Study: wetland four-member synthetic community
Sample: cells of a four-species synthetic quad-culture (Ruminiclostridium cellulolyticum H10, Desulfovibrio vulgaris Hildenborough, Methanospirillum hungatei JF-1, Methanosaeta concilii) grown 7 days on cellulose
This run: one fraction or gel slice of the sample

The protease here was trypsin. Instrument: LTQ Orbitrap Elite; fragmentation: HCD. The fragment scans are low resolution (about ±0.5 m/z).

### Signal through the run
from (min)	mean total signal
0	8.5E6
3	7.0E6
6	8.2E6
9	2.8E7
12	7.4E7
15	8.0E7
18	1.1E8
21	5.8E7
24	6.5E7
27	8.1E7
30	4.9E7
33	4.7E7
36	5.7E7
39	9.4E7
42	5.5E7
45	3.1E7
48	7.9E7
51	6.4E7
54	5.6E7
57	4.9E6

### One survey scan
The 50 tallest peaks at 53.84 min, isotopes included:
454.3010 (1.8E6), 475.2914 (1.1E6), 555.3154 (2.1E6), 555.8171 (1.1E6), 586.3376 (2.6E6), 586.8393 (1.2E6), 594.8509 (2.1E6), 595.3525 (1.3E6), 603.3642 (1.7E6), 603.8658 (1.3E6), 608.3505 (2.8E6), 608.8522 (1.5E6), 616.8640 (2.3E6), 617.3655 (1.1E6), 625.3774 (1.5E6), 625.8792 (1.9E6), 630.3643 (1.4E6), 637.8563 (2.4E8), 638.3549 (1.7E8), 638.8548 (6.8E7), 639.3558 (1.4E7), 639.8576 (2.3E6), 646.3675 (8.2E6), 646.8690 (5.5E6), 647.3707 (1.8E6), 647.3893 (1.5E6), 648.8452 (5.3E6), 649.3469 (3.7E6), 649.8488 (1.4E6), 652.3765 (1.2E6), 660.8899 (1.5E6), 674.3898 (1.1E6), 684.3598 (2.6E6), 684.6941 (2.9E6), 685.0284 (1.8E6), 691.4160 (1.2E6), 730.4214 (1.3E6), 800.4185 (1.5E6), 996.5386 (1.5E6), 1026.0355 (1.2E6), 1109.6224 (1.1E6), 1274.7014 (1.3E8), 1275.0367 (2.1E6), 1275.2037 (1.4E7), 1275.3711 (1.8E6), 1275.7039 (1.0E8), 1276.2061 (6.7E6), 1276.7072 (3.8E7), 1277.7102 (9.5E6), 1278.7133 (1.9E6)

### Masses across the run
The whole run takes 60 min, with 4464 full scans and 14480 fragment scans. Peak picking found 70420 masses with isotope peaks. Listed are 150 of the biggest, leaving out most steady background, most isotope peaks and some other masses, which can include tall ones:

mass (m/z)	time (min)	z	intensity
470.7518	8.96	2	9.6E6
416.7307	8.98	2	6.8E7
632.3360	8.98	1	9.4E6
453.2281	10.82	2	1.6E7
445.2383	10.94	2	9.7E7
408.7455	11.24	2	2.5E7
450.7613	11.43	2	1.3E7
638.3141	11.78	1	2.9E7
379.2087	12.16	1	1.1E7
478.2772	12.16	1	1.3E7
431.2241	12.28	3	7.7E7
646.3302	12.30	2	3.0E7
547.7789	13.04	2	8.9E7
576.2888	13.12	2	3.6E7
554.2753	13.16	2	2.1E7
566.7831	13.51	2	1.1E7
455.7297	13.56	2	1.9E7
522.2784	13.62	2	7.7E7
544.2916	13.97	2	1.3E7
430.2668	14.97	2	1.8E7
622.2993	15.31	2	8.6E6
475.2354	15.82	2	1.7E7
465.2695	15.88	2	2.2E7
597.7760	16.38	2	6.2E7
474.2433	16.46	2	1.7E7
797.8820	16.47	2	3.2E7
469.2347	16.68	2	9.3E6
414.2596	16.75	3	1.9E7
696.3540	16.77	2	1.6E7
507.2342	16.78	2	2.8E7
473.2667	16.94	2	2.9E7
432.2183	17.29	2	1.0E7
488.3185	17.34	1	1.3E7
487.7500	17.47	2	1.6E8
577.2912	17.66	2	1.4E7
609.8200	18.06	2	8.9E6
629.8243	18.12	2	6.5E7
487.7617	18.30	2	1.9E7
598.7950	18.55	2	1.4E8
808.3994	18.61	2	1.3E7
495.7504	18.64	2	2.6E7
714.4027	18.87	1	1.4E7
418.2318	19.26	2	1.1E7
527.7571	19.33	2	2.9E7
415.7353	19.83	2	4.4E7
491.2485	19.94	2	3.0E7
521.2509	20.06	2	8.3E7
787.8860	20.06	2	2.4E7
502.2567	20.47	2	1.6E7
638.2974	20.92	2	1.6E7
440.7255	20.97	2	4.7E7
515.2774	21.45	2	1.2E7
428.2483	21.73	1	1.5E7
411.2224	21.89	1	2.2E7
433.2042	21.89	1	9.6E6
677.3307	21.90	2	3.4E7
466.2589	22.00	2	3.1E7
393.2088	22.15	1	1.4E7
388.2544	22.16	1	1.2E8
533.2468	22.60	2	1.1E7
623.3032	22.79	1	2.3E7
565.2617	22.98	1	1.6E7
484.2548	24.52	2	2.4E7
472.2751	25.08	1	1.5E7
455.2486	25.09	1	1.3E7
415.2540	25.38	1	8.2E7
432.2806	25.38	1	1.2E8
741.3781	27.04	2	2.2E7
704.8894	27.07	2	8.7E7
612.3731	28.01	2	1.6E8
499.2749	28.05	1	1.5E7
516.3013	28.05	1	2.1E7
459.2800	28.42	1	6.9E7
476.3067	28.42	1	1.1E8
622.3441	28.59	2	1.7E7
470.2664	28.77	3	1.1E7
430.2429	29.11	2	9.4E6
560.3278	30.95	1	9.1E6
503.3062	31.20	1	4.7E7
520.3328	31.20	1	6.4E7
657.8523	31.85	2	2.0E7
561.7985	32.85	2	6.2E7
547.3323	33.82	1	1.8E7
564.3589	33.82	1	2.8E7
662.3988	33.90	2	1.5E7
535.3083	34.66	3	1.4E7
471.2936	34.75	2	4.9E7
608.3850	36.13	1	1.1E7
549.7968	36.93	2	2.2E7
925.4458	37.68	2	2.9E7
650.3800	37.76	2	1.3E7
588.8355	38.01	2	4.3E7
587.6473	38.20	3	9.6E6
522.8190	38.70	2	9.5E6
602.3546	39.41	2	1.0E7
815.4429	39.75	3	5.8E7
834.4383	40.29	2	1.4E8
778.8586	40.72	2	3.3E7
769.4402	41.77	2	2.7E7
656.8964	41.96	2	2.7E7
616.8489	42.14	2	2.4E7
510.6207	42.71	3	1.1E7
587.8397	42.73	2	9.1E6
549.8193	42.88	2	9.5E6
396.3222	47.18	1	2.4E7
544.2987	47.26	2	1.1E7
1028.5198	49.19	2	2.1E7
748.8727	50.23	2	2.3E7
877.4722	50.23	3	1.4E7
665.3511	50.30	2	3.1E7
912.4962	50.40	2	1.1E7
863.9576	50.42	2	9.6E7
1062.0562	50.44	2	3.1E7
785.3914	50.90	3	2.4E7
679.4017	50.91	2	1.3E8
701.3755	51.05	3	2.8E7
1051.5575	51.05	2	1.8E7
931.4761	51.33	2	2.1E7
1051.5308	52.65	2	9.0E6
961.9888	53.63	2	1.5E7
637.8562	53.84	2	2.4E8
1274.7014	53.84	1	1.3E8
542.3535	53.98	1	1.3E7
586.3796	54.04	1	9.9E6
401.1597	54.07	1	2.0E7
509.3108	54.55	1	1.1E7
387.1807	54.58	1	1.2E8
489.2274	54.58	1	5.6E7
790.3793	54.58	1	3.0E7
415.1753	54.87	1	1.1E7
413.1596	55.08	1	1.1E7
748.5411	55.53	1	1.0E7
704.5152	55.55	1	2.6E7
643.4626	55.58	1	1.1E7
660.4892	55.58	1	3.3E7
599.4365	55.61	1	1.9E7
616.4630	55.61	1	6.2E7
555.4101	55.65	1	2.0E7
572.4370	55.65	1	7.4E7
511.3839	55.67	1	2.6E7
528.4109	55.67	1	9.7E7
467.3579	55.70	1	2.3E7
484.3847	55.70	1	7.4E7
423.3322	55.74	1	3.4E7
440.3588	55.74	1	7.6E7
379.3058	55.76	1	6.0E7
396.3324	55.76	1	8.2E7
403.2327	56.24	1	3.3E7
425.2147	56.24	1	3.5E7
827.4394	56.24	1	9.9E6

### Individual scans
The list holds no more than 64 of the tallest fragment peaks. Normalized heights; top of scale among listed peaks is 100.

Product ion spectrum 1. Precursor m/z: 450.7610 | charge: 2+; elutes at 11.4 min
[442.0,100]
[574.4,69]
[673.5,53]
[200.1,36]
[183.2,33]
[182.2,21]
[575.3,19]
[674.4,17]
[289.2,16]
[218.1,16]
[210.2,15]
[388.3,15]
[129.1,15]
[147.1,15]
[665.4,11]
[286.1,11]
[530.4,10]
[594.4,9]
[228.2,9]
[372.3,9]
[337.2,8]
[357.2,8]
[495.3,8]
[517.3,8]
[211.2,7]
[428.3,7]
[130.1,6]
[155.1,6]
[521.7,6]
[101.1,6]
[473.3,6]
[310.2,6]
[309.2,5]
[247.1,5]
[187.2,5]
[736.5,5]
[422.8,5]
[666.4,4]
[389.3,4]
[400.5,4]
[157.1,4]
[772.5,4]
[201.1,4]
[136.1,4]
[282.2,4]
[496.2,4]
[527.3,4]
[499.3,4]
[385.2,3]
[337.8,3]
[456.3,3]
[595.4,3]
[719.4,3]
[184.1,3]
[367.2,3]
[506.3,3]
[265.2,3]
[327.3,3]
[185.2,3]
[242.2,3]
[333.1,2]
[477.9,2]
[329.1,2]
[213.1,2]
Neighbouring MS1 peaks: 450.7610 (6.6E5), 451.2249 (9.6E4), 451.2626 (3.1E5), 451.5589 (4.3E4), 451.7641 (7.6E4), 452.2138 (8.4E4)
Likeliest peptide: QVVGEVAAK (prob. 0.99)
From: Large ribosomal subunit protein uL6 (rplF, B8I7Z4)
What each peak is:
ion	m/z
a1	101.1
y1-H2O	129.1
y1	147.1
a2	200.1
b2-H2O	210.2
y2	218.1
b2	228.2
y3	289.2
b3-H2O	309.2
b3-NH3	310.2
b3	327.3
y7^2	337.2
b4-NH3	367.2
y4	388.3
y4 isotope	389.3
precursor-H2O^2	442.0
b5-H2O	495.3
y5-H2O	499.3
y5	517.3
y6	574.4
y6 isotope	575.3
b6-H2O	594.4
b7-H2O	665.4
y7	673.5
y7 isotope	674.4
b8-H2O	736.5
y8	772.5

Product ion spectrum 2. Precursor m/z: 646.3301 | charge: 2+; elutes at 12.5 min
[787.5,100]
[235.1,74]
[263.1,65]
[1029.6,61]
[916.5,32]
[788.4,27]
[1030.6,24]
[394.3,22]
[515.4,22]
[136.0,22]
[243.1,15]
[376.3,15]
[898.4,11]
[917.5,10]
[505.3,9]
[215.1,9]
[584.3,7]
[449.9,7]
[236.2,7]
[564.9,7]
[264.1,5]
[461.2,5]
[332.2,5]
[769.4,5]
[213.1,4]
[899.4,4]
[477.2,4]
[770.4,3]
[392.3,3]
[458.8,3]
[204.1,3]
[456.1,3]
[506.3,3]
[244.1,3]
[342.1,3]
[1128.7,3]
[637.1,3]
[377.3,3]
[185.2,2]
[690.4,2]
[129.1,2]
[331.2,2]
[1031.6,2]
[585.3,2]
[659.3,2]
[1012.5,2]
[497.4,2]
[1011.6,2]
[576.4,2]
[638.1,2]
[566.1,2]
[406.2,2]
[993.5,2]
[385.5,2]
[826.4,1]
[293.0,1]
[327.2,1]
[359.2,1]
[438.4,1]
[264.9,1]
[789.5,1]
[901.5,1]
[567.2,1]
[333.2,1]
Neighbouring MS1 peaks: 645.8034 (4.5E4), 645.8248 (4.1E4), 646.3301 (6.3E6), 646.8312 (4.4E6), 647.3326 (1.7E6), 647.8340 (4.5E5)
Likeliest peptide: YVIEPNDEKGK (prob. 0.99)
From: Extracellular solute-binding protein family 1 (Ccel_2112, B8I424)
What each peak is:
ion	m/z
y1-H2O	129.1
y2	204.1
a2	235.1
b2	263.1
y3	332.2
b3	376.3
b3 isotope	377.3
y7^2	394.3
y8^2	458.8
y4	461.2
a4	477.2
b4	505.3
b4 isotope	506.3
y9^2	515.4
b5-H2O	584.3
y6	690.4
y7-H2O	769.4
y7	787.5
y7 isotope	788.4
y8-H2O	898.4
y8	916.5
y8 isotope	917.5
y9-H2O	1011.6
y9	1029.6
y9 isotope	1030.6

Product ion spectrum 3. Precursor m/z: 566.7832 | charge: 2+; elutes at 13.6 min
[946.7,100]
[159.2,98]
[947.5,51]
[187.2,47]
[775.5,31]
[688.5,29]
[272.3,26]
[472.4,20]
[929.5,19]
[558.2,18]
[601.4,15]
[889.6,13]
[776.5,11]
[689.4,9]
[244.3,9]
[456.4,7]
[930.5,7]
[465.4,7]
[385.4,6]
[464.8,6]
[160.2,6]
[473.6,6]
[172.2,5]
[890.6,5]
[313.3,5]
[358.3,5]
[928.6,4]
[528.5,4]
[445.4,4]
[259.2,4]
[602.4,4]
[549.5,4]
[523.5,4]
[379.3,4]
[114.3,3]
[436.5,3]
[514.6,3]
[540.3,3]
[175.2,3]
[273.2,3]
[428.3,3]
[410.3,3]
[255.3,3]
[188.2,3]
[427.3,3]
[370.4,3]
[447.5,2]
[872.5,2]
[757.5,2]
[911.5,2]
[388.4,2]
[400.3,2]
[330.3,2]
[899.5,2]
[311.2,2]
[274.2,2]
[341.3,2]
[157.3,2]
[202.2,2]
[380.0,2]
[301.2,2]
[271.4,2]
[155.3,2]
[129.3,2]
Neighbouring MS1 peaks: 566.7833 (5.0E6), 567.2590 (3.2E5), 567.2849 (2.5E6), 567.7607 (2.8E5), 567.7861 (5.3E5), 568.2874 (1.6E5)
Likeliest peptide: SVGNSSESLPR (prob. 0.99)
From: Kelch repeat-containing protein (Ccel_1097, B8HZV6)
What each peak is:
ion	m/z
a2	159.2
y1	175.2
b2	187.2
b3	244.3
y2-NH3	255.3
y2	272.3
b4-NH3	341.3
b4	358.3
y3	385.4
b5-H2O	427.3
b5-NH3	428.3
y4	472.4
y4 isotope	473.6
y10^2	523.5
precursor-H2O^2	558.2
y5	601.4
y5 isotope	602.4
y6	688.5
y6 isotope	689.4
y7-H2O	757.5
y7	775.5
y7 isotope	776.5
y8-NH3	872.5
y8	889.6
y8 isotope	890.6
y9-H2O	928.6
y9-NH3	929.5
y9	946.7
y9 isotope	947.5

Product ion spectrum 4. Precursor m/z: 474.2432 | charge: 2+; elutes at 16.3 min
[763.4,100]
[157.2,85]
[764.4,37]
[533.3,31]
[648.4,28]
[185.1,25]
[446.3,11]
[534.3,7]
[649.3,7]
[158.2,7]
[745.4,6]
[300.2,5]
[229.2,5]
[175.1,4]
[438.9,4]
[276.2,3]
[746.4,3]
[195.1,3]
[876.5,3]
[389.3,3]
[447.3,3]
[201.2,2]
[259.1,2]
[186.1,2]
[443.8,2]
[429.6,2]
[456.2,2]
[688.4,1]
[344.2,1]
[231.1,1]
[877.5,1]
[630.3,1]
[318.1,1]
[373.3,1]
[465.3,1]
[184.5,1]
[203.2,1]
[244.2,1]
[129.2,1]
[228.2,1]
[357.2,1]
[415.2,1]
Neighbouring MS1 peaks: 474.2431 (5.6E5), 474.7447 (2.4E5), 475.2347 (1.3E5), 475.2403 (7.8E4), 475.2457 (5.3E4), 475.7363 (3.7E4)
Likeliest peptide: ALDDSGLTR (prob. 0.99)
From: ABC transporter related (Ccel_3262, B8I0Z5)
What each peak is:
ion	m/z
a2	157.2
y1	175.1
b2	185.1
y2-NH3	259.1
y2	276.2
b3	300.2
y3	389.3
b4	415.2
y8^2	438.9
y4	446.3
y4 isotope	447.3
y5	533.3
y5 isotope	534.3
y6	648.4
y6 isotope	649.3
y7	763.4
y7 isotope	764.4
y8	876.5
y8 isotope	877.5

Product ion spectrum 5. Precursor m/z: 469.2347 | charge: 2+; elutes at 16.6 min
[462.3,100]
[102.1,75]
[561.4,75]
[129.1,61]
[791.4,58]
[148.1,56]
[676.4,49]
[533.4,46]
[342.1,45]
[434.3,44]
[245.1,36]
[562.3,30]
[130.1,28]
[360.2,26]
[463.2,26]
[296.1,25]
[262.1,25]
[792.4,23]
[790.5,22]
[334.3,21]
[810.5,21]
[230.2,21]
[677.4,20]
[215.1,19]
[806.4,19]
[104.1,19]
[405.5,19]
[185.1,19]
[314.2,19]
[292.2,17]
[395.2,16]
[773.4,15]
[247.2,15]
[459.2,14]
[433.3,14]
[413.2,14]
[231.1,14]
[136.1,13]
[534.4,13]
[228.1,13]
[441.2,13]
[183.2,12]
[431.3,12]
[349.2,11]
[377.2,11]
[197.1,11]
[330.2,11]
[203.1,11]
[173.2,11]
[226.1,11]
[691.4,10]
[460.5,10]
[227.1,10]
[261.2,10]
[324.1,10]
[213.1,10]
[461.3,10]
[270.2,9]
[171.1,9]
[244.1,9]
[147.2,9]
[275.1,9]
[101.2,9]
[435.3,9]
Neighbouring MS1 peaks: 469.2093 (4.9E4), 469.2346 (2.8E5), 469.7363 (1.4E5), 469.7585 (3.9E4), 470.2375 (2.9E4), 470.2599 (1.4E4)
Likeliest peptide: KYGIVDNE (prob. 0.99)
From: Large ribosomal subunit protein bL31 (rpmE, B8I1M9)
What each peak is:
ion	m/z
a1	101.2
immonium Y	136.1
y1	148.1
y2-H2O	244.1
y2-NH3	245.1
y2	262.1
b2-NH3	275.1
b2	292.2
b3	349.2
y3-NH3	360.2
y3	377.2
y4-NH3	459.2
precursor-H2O^2	460.5
b4	462.3
b4 isotope	463.2
b5	561.4
b5 isotope	562.3
b6	676.4
b6 isotope	677.4
b7-NH3	773.4
b7	790.5

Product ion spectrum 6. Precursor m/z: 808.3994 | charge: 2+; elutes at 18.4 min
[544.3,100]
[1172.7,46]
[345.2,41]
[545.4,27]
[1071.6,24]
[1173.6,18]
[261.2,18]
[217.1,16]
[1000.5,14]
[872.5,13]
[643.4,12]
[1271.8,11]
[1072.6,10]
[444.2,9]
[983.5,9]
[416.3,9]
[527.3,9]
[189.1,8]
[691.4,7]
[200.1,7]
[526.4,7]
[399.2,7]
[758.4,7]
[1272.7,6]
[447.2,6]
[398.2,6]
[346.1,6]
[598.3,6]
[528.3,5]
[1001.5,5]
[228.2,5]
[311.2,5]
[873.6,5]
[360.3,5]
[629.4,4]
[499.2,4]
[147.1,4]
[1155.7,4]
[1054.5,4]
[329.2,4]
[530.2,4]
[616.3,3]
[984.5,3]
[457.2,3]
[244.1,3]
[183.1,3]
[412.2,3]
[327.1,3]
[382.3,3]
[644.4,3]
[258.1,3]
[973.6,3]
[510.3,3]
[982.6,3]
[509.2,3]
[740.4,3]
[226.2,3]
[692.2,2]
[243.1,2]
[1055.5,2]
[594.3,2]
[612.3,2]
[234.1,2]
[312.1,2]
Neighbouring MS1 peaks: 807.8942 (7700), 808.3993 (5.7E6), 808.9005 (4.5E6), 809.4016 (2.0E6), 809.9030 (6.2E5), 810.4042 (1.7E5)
Likeliest peptide: SEQVTAQNDVPSVNK (prob. 0.99)
From: Translation initiation factor IF-2 (infB, B8I6E7)
What each peak is:
ion	m/z
y1	147.1
a2	189.1
b2	217.1
y2-H2O	243.1
y2-NH3	244.1
y2	261.2
b3-H2O	327.1
b3	345.2
y3	360.3
a4	416.3
b4	444.2
y4	447.2
y5-H2O	526.4
b5-H2O or y5-NH3	527.3
y5	544.3
b6-H2O	598.3
b6	616.3
y6	643.4
y6 isotope	644.4
y7-H2O	740.4
y7	758.4
y8	872.5
y8 isotope	873.6
b9	973.6
y9-H2O	982.6
y9-NH3	983.5
y9-NH3 isotope	984.5
y9	1000.5
y9 isotope	1001.5
y10	1071.6
y11-NH3	1155.7
y11	1172.7
y11 isotope	1173.6
y12	1271.8
y12 isotope	1272.7

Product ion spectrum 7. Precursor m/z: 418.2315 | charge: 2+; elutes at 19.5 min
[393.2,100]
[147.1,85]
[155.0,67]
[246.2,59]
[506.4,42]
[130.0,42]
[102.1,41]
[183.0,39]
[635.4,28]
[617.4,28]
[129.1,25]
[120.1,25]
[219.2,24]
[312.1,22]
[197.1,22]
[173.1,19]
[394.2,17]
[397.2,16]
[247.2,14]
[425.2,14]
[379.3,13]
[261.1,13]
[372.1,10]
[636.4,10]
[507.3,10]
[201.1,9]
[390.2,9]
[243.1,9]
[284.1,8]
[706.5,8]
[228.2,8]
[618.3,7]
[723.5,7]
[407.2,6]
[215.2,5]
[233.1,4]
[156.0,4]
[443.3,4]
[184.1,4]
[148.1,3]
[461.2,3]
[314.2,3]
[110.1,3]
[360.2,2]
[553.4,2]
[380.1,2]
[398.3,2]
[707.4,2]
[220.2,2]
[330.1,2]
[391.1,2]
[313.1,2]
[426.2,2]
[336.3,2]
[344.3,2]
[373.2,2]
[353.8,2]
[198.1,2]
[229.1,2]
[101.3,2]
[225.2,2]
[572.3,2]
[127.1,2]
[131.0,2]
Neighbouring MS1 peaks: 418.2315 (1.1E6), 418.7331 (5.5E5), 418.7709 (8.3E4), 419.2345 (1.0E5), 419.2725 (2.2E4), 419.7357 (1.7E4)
Likeliest peptide: EAEIFVK (prob. 0.99)
From: Extracellular solute-binding protein family 1 (Ccel_0145, B8I4H9)
What each peak is:
ion	m/z
a1	102.1
immonium F	120.1
y1-H2O	129.1
y1	147.1
a2	173.1
b2-H2O	183.0
b2	201.1
y2-H2O	228.2
y2	246.2
b3-H2O	312.1
b3	330.1
y3	393.2
y3 isotope	394.2
b4-H2O	425.2
b4-H2O isotope	426.2
b4	443.3
y4	506.4
y4 isotope	507.3
y5-H2O	617.4
y5	635.4
y5 isotope	636.4
y6	706.5
y6 isotope	707.4

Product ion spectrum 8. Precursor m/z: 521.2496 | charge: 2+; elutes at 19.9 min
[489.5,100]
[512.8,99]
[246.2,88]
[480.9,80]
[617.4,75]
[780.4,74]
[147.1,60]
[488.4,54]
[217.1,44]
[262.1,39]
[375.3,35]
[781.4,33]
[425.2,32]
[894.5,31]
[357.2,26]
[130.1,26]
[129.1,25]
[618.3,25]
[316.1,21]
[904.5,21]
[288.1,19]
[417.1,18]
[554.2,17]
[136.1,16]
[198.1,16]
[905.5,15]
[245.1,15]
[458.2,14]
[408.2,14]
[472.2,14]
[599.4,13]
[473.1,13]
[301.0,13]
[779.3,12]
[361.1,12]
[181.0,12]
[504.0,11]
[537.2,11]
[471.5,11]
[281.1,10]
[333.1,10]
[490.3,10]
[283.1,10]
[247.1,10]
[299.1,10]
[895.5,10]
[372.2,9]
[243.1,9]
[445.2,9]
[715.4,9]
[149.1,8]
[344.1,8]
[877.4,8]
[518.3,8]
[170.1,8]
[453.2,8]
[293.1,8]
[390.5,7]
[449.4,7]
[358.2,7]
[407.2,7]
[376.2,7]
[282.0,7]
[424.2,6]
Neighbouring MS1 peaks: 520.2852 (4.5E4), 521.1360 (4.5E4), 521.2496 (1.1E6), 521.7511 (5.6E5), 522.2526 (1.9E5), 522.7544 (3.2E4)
Likeliest peptide: M(+15.99)NYEIEVK (prob. 0.99)
From: Transcription activator effector binding (Ccel_3263, B8I0Z6)
What each peak is:
ion	m/z
y1-H2O	129.1
y1-NH3	130.1
immonium Y	136.1
y1	147.1
b2-NH3	245.1
y2	246.2
b2	262.1
y3-H2O	357.2
y3	375.3
y3 isotope	376.2
b3-H2O	407.2
b3-NH3	408.2
b3	425.2
y4	488.4
b4-NH3	537.2
b4	554.2
y5-H2O	599.4
y5	617.4
y5 isotope	618.3
b6-NH3	779.3
y6	780.4
y6 isotope	781.4
b7-H2O or y7-NH3	877.4
y7	894.5

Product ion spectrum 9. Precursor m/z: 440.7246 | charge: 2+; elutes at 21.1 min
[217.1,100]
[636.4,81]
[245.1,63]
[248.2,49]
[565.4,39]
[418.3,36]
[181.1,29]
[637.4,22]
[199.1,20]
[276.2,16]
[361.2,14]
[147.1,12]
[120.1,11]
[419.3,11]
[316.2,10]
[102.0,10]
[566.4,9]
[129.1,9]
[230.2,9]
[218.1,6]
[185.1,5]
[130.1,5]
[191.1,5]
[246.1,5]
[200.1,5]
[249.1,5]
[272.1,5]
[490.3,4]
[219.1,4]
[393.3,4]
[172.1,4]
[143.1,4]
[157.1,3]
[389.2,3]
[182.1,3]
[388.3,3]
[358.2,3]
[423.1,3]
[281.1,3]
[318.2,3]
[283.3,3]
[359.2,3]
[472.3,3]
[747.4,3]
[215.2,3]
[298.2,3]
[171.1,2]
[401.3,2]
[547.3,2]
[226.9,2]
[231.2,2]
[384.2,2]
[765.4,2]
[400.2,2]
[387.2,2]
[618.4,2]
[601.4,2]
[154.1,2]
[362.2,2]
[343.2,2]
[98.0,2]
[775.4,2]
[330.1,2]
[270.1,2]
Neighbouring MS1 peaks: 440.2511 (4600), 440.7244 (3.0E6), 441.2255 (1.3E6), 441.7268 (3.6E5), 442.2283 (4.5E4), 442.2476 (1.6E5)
Likeliest peptide: DEAFGITK (prob. 0.99)
From: Aldehyde-alcohol dehydrogenase (Ccel_3198, B8I0G2)
What each peak is:
ion	m/z
immonium F	120.1
y1-H2O	129.1
y1	147.1
a2	217.1
y2-H2O	230.2
b2	245.1
y2	248.2
y5^2	283.3
b3-H2O	298.2
b3	316.2
y3	361.2
y3 isotope	362.2
y4-H2O	400.2
y4-NH3	401.3
y4	418.3
y4 isotope	419.3
y5-H2O	547.3
y5	565.4
y5 isotope	566.4
y6-H2O	618.4
y6	636.4
y6 isotope	637.4
y7-H2O	747.4
y7	765.4

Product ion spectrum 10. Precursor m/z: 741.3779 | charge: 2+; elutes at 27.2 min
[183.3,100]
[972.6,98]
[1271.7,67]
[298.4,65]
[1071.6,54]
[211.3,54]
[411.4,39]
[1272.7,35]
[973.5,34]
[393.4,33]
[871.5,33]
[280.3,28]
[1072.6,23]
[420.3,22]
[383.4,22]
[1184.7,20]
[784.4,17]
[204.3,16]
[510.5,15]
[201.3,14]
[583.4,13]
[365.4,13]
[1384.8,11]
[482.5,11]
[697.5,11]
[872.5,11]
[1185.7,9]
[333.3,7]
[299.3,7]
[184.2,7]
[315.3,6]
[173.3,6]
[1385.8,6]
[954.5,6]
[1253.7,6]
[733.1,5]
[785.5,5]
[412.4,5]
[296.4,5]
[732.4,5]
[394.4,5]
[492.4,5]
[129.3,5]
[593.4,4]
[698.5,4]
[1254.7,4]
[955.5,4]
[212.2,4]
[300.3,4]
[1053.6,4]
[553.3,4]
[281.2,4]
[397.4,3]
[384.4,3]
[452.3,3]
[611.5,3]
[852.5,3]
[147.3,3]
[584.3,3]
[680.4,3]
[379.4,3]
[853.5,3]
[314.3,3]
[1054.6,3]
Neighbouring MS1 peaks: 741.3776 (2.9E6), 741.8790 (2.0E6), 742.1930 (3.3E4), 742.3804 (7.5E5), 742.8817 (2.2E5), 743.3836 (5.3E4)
Likeliest peptide: PLSLVTSSNYSEGK (prob. 0.99)
From: Endoglucanase G (celCCG, P37700)
What each peak is:
ion	m/z
y1-H2O	129.3
y1	147.3
a2	183.3
y2	204.3
b2	211.3
b3-H2O	280.3
b3	298.4
y3-H2O	315.3
y3	333.3
a4	383.4
b4-H2O	393.4
b4	411.4
b4 isotope	412.4
y4	420.3
a5	482.5
b5-H2O	492.4
b5	510.5
y5	583.4
y5 isotope	584.3
b6-H2O	593.4
b6	611.5
y6	697.5
y7	784.4
y8	871.5
y8 isotope	872.5
y9-H2O	954.5
y9	972.6
y9 isotope	973.5
y10-H2O	1053.6
y10	1071.6
y10 isotope	1072.6
y11	1184.7
y11 isotope	1185.7
y12-H2O	1253.7
y12	1271.7
y12 isotope	1272.7
y13	1384.8
y13 isotope	1385.8

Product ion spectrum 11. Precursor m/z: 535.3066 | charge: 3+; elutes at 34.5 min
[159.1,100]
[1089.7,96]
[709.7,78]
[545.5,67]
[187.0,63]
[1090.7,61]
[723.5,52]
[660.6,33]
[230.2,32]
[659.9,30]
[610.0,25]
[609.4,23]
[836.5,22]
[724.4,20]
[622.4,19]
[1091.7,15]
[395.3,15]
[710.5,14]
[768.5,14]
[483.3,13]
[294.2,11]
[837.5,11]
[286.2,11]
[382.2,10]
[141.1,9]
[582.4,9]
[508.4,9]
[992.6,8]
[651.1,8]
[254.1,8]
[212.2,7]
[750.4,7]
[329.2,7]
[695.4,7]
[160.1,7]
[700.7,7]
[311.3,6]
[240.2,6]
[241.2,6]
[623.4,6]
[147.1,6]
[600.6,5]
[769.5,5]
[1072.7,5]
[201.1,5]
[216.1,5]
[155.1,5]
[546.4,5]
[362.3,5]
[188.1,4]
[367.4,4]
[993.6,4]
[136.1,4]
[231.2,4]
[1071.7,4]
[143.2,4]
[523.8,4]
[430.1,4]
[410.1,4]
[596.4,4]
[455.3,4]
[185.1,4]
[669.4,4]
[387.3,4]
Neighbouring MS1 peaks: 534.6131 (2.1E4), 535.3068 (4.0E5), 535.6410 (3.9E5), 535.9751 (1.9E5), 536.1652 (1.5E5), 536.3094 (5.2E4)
Likeliest peptide: DAVTKPGVITNITFK (prob. 0.99)
From: Cellulosome anchoring protein cohesin region (Ccel_0733, B8I7V5)
What each peak is:
ion	m/z
y1	147.1
a2	159.1
b2	187.0
b3	286.2
y2	294.2
y6^2	362.3
b4	387.3
y3	395.3
y4	508.4
y10^2	545.5
b12-H2O^2	596.4
y11^2	609.4
y5	622.4
y5 isotope	623.4
y12-H2O^2	651.1
y12^2	659.9
b7	669.4
y13^2	709.7
y6	723.5
y6 isotope	724.4
b8	768.5
b8 isotope	769.5
y7	836.5
y7 isotope	837.5
y9	992.6
y9 isotope	993.6
y10-H2O	1071.7
y10	1089.7
y10 isotope	1090.7

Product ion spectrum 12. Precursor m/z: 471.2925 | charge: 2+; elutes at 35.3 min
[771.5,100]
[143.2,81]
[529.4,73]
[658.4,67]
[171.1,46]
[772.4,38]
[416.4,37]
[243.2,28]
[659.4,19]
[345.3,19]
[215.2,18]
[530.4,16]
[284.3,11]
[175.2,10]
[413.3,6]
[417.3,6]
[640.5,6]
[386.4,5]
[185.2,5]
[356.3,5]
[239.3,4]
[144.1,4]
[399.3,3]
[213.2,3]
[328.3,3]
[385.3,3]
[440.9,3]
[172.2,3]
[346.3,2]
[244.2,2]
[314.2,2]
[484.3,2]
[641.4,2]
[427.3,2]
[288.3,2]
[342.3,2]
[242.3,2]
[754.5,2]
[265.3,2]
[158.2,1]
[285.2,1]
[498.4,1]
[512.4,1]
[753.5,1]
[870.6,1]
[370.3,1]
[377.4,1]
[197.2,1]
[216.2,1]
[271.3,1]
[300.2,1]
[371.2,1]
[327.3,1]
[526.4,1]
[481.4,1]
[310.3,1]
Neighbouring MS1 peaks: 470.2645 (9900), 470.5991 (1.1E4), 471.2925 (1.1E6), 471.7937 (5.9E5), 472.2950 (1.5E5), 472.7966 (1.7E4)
Likeliest peptide: AVLELAGIR (prob. 0.99)
From: Small ribosomal subunit protein uS5 (rpsE, B8I7Z6)
What each peak is:
ion	m/z
a2	143.2
b2	171.1
y1	175.2
b3	284.3
y3-NH3	328.3
y3	345.3
a4	385.3
y7^2	386.4
y4-NH3	399.3
b4	413.3
y4	416.4
y4 isotope	417.3
y5	529.4
y5 isotope	530.4
y6-H2O	640.5
y6	658.4
y6 isotope	659.4
y7	771.5
y7 isotope	772.4

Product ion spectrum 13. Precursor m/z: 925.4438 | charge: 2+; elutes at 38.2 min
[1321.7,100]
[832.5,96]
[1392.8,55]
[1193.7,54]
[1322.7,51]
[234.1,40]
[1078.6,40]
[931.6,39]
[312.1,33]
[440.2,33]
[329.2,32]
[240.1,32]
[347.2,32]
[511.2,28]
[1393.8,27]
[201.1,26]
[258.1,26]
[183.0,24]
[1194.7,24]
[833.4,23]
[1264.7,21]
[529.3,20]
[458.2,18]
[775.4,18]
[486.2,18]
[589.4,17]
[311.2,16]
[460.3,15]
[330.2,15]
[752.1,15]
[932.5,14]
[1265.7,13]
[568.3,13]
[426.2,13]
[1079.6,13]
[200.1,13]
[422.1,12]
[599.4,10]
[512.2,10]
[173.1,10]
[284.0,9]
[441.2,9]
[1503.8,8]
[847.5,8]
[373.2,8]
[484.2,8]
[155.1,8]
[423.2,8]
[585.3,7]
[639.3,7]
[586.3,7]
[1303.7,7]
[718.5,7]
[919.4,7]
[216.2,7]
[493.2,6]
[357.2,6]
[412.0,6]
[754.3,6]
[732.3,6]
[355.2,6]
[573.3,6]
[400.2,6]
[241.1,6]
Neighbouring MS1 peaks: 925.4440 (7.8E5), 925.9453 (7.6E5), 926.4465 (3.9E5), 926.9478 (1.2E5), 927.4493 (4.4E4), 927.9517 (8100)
Likeliest peptide: EAEQAGADFVGGEELISK (prob. 0.99)
From: Large ribosomal subunit protein uL1 (rplA, B8I5M9)
What each peak is:
ion	m/z
a2	173.1
b2-H2O	183.0
b2	201.1
y2-H2O	216.2
y2	234.1
b3-H2O	312.1
b3	330.2
y3	347.2
b4-H2O	440.2
b4	458.2
y4	460.3
b5-H2O	511.2
b5	529.3
b6-H2O	568.3
y5	589.4
b7-H2O	639.3
y6	718.5
y15-H2O^2	752.1
b8-H2O	754.3
y7	775.4
y8	832.5
y8 isotope	833.4
b9	919.4
y9	931.6
y9 isotope	932.5
y10	1078.6
y10 isotope	1079.6
y11	1193.7
y11 isotope	1194.7
y12	1264.7
y12 isotope	1265.7
y13-H2O	1303.7
y13	1321.7
y13 isotope	1322.7
y14	1392.8
y14 isotope	1393.8
b15 or y15-NH3	1503.8

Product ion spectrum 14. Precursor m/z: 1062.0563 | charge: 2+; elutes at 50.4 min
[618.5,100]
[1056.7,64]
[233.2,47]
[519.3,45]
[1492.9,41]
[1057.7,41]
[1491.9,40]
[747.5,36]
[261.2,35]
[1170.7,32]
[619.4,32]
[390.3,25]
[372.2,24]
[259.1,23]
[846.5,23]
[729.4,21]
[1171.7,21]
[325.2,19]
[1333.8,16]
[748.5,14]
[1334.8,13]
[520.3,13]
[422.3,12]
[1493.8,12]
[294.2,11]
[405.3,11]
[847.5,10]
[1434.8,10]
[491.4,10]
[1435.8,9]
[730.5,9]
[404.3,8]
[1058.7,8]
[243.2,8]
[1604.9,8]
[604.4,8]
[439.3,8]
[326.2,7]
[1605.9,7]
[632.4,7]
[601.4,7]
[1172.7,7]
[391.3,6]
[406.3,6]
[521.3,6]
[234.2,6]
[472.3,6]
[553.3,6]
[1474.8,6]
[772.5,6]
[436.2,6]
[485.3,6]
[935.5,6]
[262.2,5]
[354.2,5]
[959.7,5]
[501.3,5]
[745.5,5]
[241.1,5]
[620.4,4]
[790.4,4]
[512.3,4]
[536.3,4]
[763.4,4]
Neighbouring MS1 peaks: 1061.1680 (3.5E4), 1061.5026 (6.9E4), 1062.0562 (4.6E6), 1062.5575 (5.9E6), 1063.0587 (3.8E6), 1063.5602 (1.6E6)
Likeliest peptide: FIEEIGTYNPIVEPVQFK (prob. 0.99)
From: Small ribosomal subunit protein bS16 (rpsP, B8I7T2)
What each peak is:
ion	m/z
a2	233.2
b2-H2O	243.2
b2	261.2
y2	294.2
b3-H2O	372.2
b3	390.3
b3 isotope	391.3
y3-H2O	404.3
y3-NH3	405.3
y3	422.3
a4	491.4
b4-H2O	501.3
b4	519.3
b4 isotope	520.3
y4	521.3
y5-NH3	601.4
a5	604.4
y5	618.5
y5 isotope	619.4
b5	632.4
y6-H2O	729.4
y6	747.5
y6 isotope	748.5
b7-H2O	772.5
b7	790.4
y7	846.5
y7 isotope	847.5
b8-H2O	935.5
y8	959.7
y9	1056.7
y9 isotope	1057.7
y10	1170.7
y10 isotope	1171.7
y11	1333.8
y11 isotope	1334.8
y12	1434.8
y12 isotope	1435.8
y13-NH3	1474.8
y13	1491.9
y13 isotope	1492.9
y14	1604.9
y14 isotope	1605.9

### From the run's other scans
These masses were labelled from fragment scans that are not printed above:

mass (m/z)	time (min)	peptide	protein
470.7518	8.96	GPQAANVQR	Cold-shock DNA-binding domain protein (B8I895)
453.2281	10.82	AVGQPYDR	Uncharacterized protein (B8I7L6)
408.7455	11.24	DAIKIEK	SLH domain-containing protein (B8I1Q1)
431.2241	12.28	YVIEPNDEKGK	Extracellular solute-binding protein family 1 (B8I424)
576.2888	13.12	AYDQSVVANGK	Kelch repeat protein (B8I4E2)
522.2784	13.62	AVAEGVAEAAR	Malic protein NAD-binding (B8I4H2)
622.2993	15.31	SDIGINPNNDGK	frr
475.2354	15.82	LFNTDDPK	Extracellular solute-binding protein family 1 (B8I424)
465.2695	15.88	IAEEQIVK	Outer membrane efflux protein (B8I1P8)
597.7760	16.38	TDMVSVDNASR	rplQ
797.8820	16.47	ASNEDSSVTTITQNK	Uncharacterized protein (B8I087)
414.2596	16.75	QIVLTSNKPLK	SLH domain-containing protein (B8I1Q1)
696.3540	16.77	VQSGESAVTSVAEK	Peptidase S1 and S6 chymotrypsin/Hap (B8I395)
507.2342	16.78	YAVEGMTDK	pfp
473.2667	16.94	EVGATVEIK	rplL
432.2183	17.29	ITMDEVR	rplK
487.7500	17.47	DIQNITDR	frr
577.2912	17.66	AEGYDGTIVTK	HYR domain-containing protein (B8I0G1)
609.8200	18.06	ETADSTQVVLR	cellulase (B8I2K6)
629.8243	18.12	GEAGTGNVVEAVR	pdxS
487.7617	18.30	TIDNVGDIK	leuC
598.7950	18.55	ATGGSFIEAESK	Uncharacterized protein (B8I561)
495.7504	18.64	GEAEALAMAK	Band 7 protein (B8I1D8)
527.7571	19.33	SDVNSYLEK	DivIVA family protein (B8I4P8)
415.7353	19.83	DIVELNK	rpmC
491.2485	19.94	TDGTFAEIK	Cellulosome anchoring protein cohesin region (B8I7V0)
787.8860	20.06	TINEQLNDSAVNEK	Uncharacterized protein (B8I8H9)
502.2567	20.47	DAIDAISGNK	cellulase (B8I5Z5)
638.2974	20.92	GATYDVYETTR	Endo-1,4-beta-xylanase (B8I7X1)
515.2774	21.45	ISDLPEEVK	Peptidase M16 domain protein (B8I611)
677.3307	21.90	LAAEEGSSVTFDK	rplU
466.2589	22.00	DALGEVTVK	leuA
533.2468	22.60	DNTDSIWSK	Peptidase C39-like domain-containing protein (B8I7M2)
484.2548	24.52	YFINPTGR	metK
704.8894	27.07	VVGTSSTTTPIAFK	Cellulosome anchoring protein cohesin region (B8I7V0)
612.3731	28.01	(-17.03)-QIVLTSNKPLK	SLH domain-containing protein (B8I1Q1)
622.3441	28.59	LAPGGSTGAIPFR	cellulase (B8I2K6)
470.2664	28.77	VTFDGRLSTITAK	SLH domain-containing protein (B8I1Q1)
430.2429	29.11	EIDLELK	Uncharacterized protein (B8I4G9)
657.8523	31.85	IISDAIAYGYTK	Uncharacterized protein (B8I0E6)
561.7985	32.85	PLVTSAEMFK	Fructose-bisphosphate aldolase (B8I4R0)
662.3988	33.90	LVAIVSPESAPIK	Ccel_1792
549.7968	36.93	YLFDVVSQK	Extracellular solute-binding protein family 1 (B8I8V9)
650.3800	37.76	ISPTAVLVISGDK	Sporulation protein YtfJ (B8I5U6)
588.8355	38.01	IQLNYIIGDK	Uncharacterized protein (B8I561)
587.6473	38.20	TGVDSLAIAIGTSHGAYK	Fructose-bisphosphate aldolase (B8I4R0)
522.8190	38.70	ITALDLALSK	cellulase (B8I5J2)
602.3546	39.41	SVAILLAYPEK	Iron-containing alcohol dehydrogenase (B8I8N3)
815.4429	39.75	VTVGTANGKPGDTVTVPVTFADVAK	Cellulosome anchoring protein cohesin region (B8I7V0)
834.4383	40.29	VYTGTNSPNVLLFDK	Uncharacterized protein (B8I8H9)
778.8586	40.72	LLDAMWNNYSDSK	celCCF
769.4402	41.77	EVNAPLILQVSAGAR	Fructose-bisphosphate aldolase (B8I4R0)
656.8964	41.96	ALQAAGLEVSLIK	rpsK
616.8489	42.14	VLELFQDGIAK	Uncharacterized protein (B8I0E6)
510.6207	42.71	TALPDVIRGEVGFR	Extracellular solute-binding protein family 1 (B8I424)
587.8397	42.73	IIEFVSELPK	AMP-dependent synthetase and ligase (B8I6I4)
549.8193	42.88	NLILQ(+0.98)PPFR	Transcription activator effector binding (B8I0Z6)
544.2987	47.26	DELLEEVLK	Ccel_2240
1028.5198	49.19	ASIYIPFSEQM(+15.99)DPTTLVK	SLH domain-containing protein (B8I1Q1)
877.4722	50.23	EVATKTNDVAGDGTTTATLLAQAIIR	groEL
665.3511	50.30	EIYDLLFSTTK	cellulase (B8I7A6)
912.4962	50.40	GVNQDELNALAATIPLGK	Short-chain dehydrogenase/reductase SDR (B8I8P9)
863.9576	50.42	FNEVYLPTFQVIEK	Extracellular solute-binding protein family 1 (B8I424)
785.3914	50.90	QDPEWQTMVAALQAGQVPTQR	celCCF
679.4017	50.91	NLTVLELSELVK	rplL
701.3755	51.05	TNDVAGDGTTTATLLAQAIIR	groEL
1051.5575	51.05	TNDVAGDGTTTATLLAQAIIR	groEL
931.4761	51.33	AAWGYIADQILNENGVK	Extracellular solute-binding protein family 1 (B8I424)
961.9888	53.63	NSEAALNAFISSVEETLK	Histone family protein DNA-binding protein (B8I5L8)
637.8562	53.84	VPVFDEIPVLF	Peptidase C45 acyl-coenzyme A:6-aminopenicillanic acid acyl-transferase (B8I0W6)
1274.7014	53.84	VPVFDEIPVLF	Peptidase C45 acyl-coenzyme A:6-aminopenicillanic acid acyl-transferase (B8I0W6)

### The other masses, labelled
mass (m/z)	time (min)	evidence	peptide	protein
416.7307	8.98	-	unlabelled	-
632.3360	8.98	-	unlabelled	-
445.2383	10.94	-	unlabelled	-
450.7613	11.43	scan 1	QVVGEVAAK	rplF
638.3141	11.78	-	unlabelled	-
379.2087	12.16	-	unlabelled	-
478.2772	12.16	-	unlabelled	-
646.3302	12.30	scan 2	YVIEPNDEKGK	Extracellular solute-binding protein family 1 (B8I424)
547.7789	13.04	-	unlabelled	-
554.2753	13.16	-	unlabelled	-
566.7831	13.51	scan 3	SVGNSSESLPR	Kelch repeat-containing protein (B8HZV6)
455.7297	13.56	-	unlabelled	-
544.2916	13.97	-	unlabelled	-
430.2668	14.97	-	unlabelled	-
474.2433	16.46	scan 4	ALDDSGLTR	ABC transporter related (B8I0Z5)
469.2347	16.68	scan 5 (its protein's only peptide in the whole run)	KYGIVDNE	rpmE (rests on one peptide)
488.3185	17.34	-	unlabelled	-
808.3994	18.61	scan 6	SEQVTAQNDVPSVNK	infB
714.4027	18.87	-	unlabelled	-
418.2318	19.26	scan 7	EAEIFVK	Extracellular solute-binding protein family 1 (B8I4H9)
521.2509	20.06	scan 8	M(+15.99)NYEIEVK	Transcription activator effector binding (B8I0Z6)
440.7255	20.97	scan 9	DEAFGITK	Aldehyde-alcohol dehydrogenase (B8I0G2)
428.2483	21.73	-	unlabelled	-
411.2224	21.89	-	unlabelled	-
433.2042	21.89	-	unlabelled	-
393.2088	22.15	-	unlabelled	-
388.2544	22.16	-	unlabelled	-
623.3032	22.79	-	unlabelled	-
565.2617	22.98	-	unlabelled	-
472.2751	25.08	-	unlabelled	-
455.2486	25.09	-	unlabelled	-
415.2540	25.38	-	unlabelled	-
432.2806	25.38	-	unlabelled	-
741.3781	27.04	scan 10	PLSLVTSSNYSEGK	celCCG
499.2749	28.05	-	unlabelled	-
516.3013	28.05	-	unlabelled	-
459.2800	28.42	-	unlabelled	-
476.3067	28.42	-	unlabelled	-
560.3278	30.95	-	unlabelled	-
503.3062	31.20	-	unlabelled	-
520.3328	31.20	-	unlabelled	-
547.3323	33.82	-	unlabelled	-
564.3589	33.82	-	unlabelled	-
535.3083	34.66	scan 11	DAVTKPGVITNITFK	Cellulosome anchoring protein cohesin region (B8I7V5)
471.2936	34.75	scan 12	AVLELAGIR	rpsE
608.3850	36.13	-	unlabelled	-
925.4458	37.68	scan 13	EAEQAGADFVGGEELISK	rplA
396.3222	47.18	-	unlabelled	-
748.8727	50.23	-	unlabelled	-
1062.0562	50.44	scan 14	FIEEIGTYNPIVEPVQFK	rpsP
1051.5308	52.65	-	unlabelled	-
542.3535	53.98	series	probably a PEG-type polymer or detergent, one of a series with steps of C2H4O	-
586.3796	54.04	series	probably a PEG-type polymer or detergent, one of a series with steps of C2H4O	-
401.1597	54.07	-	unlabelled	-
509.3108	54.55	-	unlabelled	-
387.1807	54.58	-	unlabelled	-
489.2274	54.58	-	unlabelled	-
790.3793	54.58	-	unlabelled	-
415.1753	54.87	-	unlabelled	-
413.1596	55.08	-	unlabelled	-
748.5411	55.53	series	probably a PEG-type polymer or detergent, one of a series with steps of C2H4O	-
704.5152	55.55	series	probably a PEG-type polymer or detergent, one of a series with steps of C2H4O	-
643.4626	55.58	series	probably a PEG-type polymer or detergent, one of a series with steps of C2H4O	-
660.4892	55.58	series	probably a PEG-type polymer or detergent, one of a series with steps of C2H4O	-
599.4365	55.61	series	probably a PEG-type polymer or detergent, one of a series with steps of C2H4O	-
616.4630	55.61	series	probably a PEG-type polymer or detergent, one of a series with steps of C2H4O	-
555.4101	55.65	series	probably a PEG-type polymer or detergent, one of a series with steps of C2H4O	-
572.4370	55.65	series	probably a PEG-type polymer or detergent, one of a series with steps of C2H4O	-
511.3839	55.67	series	probably a PEG-type polymer or detergent, one of a series with steps of C2H4O	-
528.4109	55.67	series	probably a PEG-type polymer or detergent, one of a series with steps of C2H4O	-
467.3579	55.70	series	probably a PEG-type polymer or detergent, one of a series with steps of C2H4O	-
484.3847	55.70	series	probably a PEG-type polymer or detergent, one of a series with steps of C2H4O	-
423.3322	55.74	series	probably a PEG-type polymer or detergent, one of a series with steps of C2H4O	-
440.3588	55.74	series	probably a PEG-type polymer or detergent, one of a series with steps of C2H4O	-
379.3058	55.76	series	probably a PEG-type polymer or detergent, one of a series with steps of C2H4O	-
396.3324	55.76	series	probably a PEG-type polymer or detergent, one of a series with steps of C2H4O	-
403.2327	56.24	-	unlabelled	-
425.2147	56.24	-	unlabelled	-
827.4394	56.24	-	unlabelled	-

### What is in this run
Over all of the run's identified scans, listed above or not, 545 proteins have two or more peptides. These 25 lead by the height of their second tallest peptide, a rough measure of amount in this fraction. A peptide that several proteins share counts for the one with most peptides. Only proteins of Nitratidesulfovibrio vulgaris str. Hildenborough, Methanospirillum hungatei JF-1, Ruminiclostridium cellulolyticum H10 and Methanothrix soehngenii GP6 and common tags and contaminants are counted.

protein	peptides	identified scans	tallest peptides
Extracellular solute-binding protein family 1 (Ccel_2112, B8I424)	50	265	9.6E7 7.7E7 2.1E7
Cellulosome anchoring protein cohesin region (Ccel_0728, B8I7V0)	38	152	8.7E7 5.8E7 3.0E7
Uncharacterized protein (Ccel_0254, B8I561)	23	56	1.4E8 4.3E7 1.7E6
Large ribosomal subunit protein bL12 (rplL, B8I5N1)	5	52	1.3E8 2.9E7 4.4E6
Fructose-bisphosphate aldolase (Ccel_2222, B8I4R0)	11	169	6.2E7 2.7E7 9.6E6
SLH domain-containing protein (Ccel_3398, B8I1Q1)	92	282	1.6E8 2.5E7 2.1E7
Endoglucanase F (celCCF, P37698)	37	198	3.3E7 2.4E7 2.9E6
Uncharacterized protein (Ccel_0835, B8I8H9)	21	81	1.4E8 2.4E7 3.2E6
Uncharacterized protein (Ccel_3182, B8I0E6)	6	27	2.4E7 2.0E7 1.2E6
Chaperonin GroEL (groEL, B8I5W0)	28	103	2.8E7 1.4E7 6.5E6
Transcription activator effector binding (Ccel_3263, B8I0Z6)	19	205	8.3E7 9.5E6 4.8E6
cellulase (Ccel_1648, B8I2K6)	11	19	1.7E7 8.9E6 1.9E6
Ribosome-recycling factor (frr, B8I6D5)	9	28	1.6E8 8.6E6 1.9E6
Aldehyde-alcohol dehydrogenase (Ccel_3198, B8I0G2)	24	87	4.7E7 7.7E6 2.0E6
Sporulation protein YtfJ (Ccel_0378, B8I5U6)	5	42	1.3E7 7.5E6 2.3E6
cellulase (Ccel_0429, B8I5Z5)	17	40	1.6E7 7.5E6 6.3E6
Large ribosomal subunit protein uL11 (rplK, B8I5B5)	5	14	1.0E7 7.4E6 1.9E5
Chaperone protein DnaK (dnaK, B8I305)	16	34	7.4E6 6.5E6 1.4E6
Small ribosomal subunit protein uS5 (rpsE, B8I7Z6)	4	20	4.9E7 6.5E6 9.1E4
Peptidase C39-like domain-containing protein (Ccel_2796, B8I7M2)	6	19	1.1E7 6.2E6 1.9E6
Extracellular solute-binding protein family 1 (Ccel_0145, B8I4H9)	9	41	1.1E7 6.1E6 2.0E6
Extracellular solute-binding protein family 1 (Ccel_2997, B8I8V9)	15	69	2.2E7 5.9E6 5.7E6
HYR domain-containing protein (Ccel_3197, B8I0G1)	7	16	1.4E7 5.6E6 2.9E6
Peptidase M16 domain protein (Ccel_2447, B8I611)	13	34	1.2E7 5.3E6 4.9E6
cellulase (Ccel_1101, B8HZW0)	8	28	6.0E6 5.0E6 4.5E5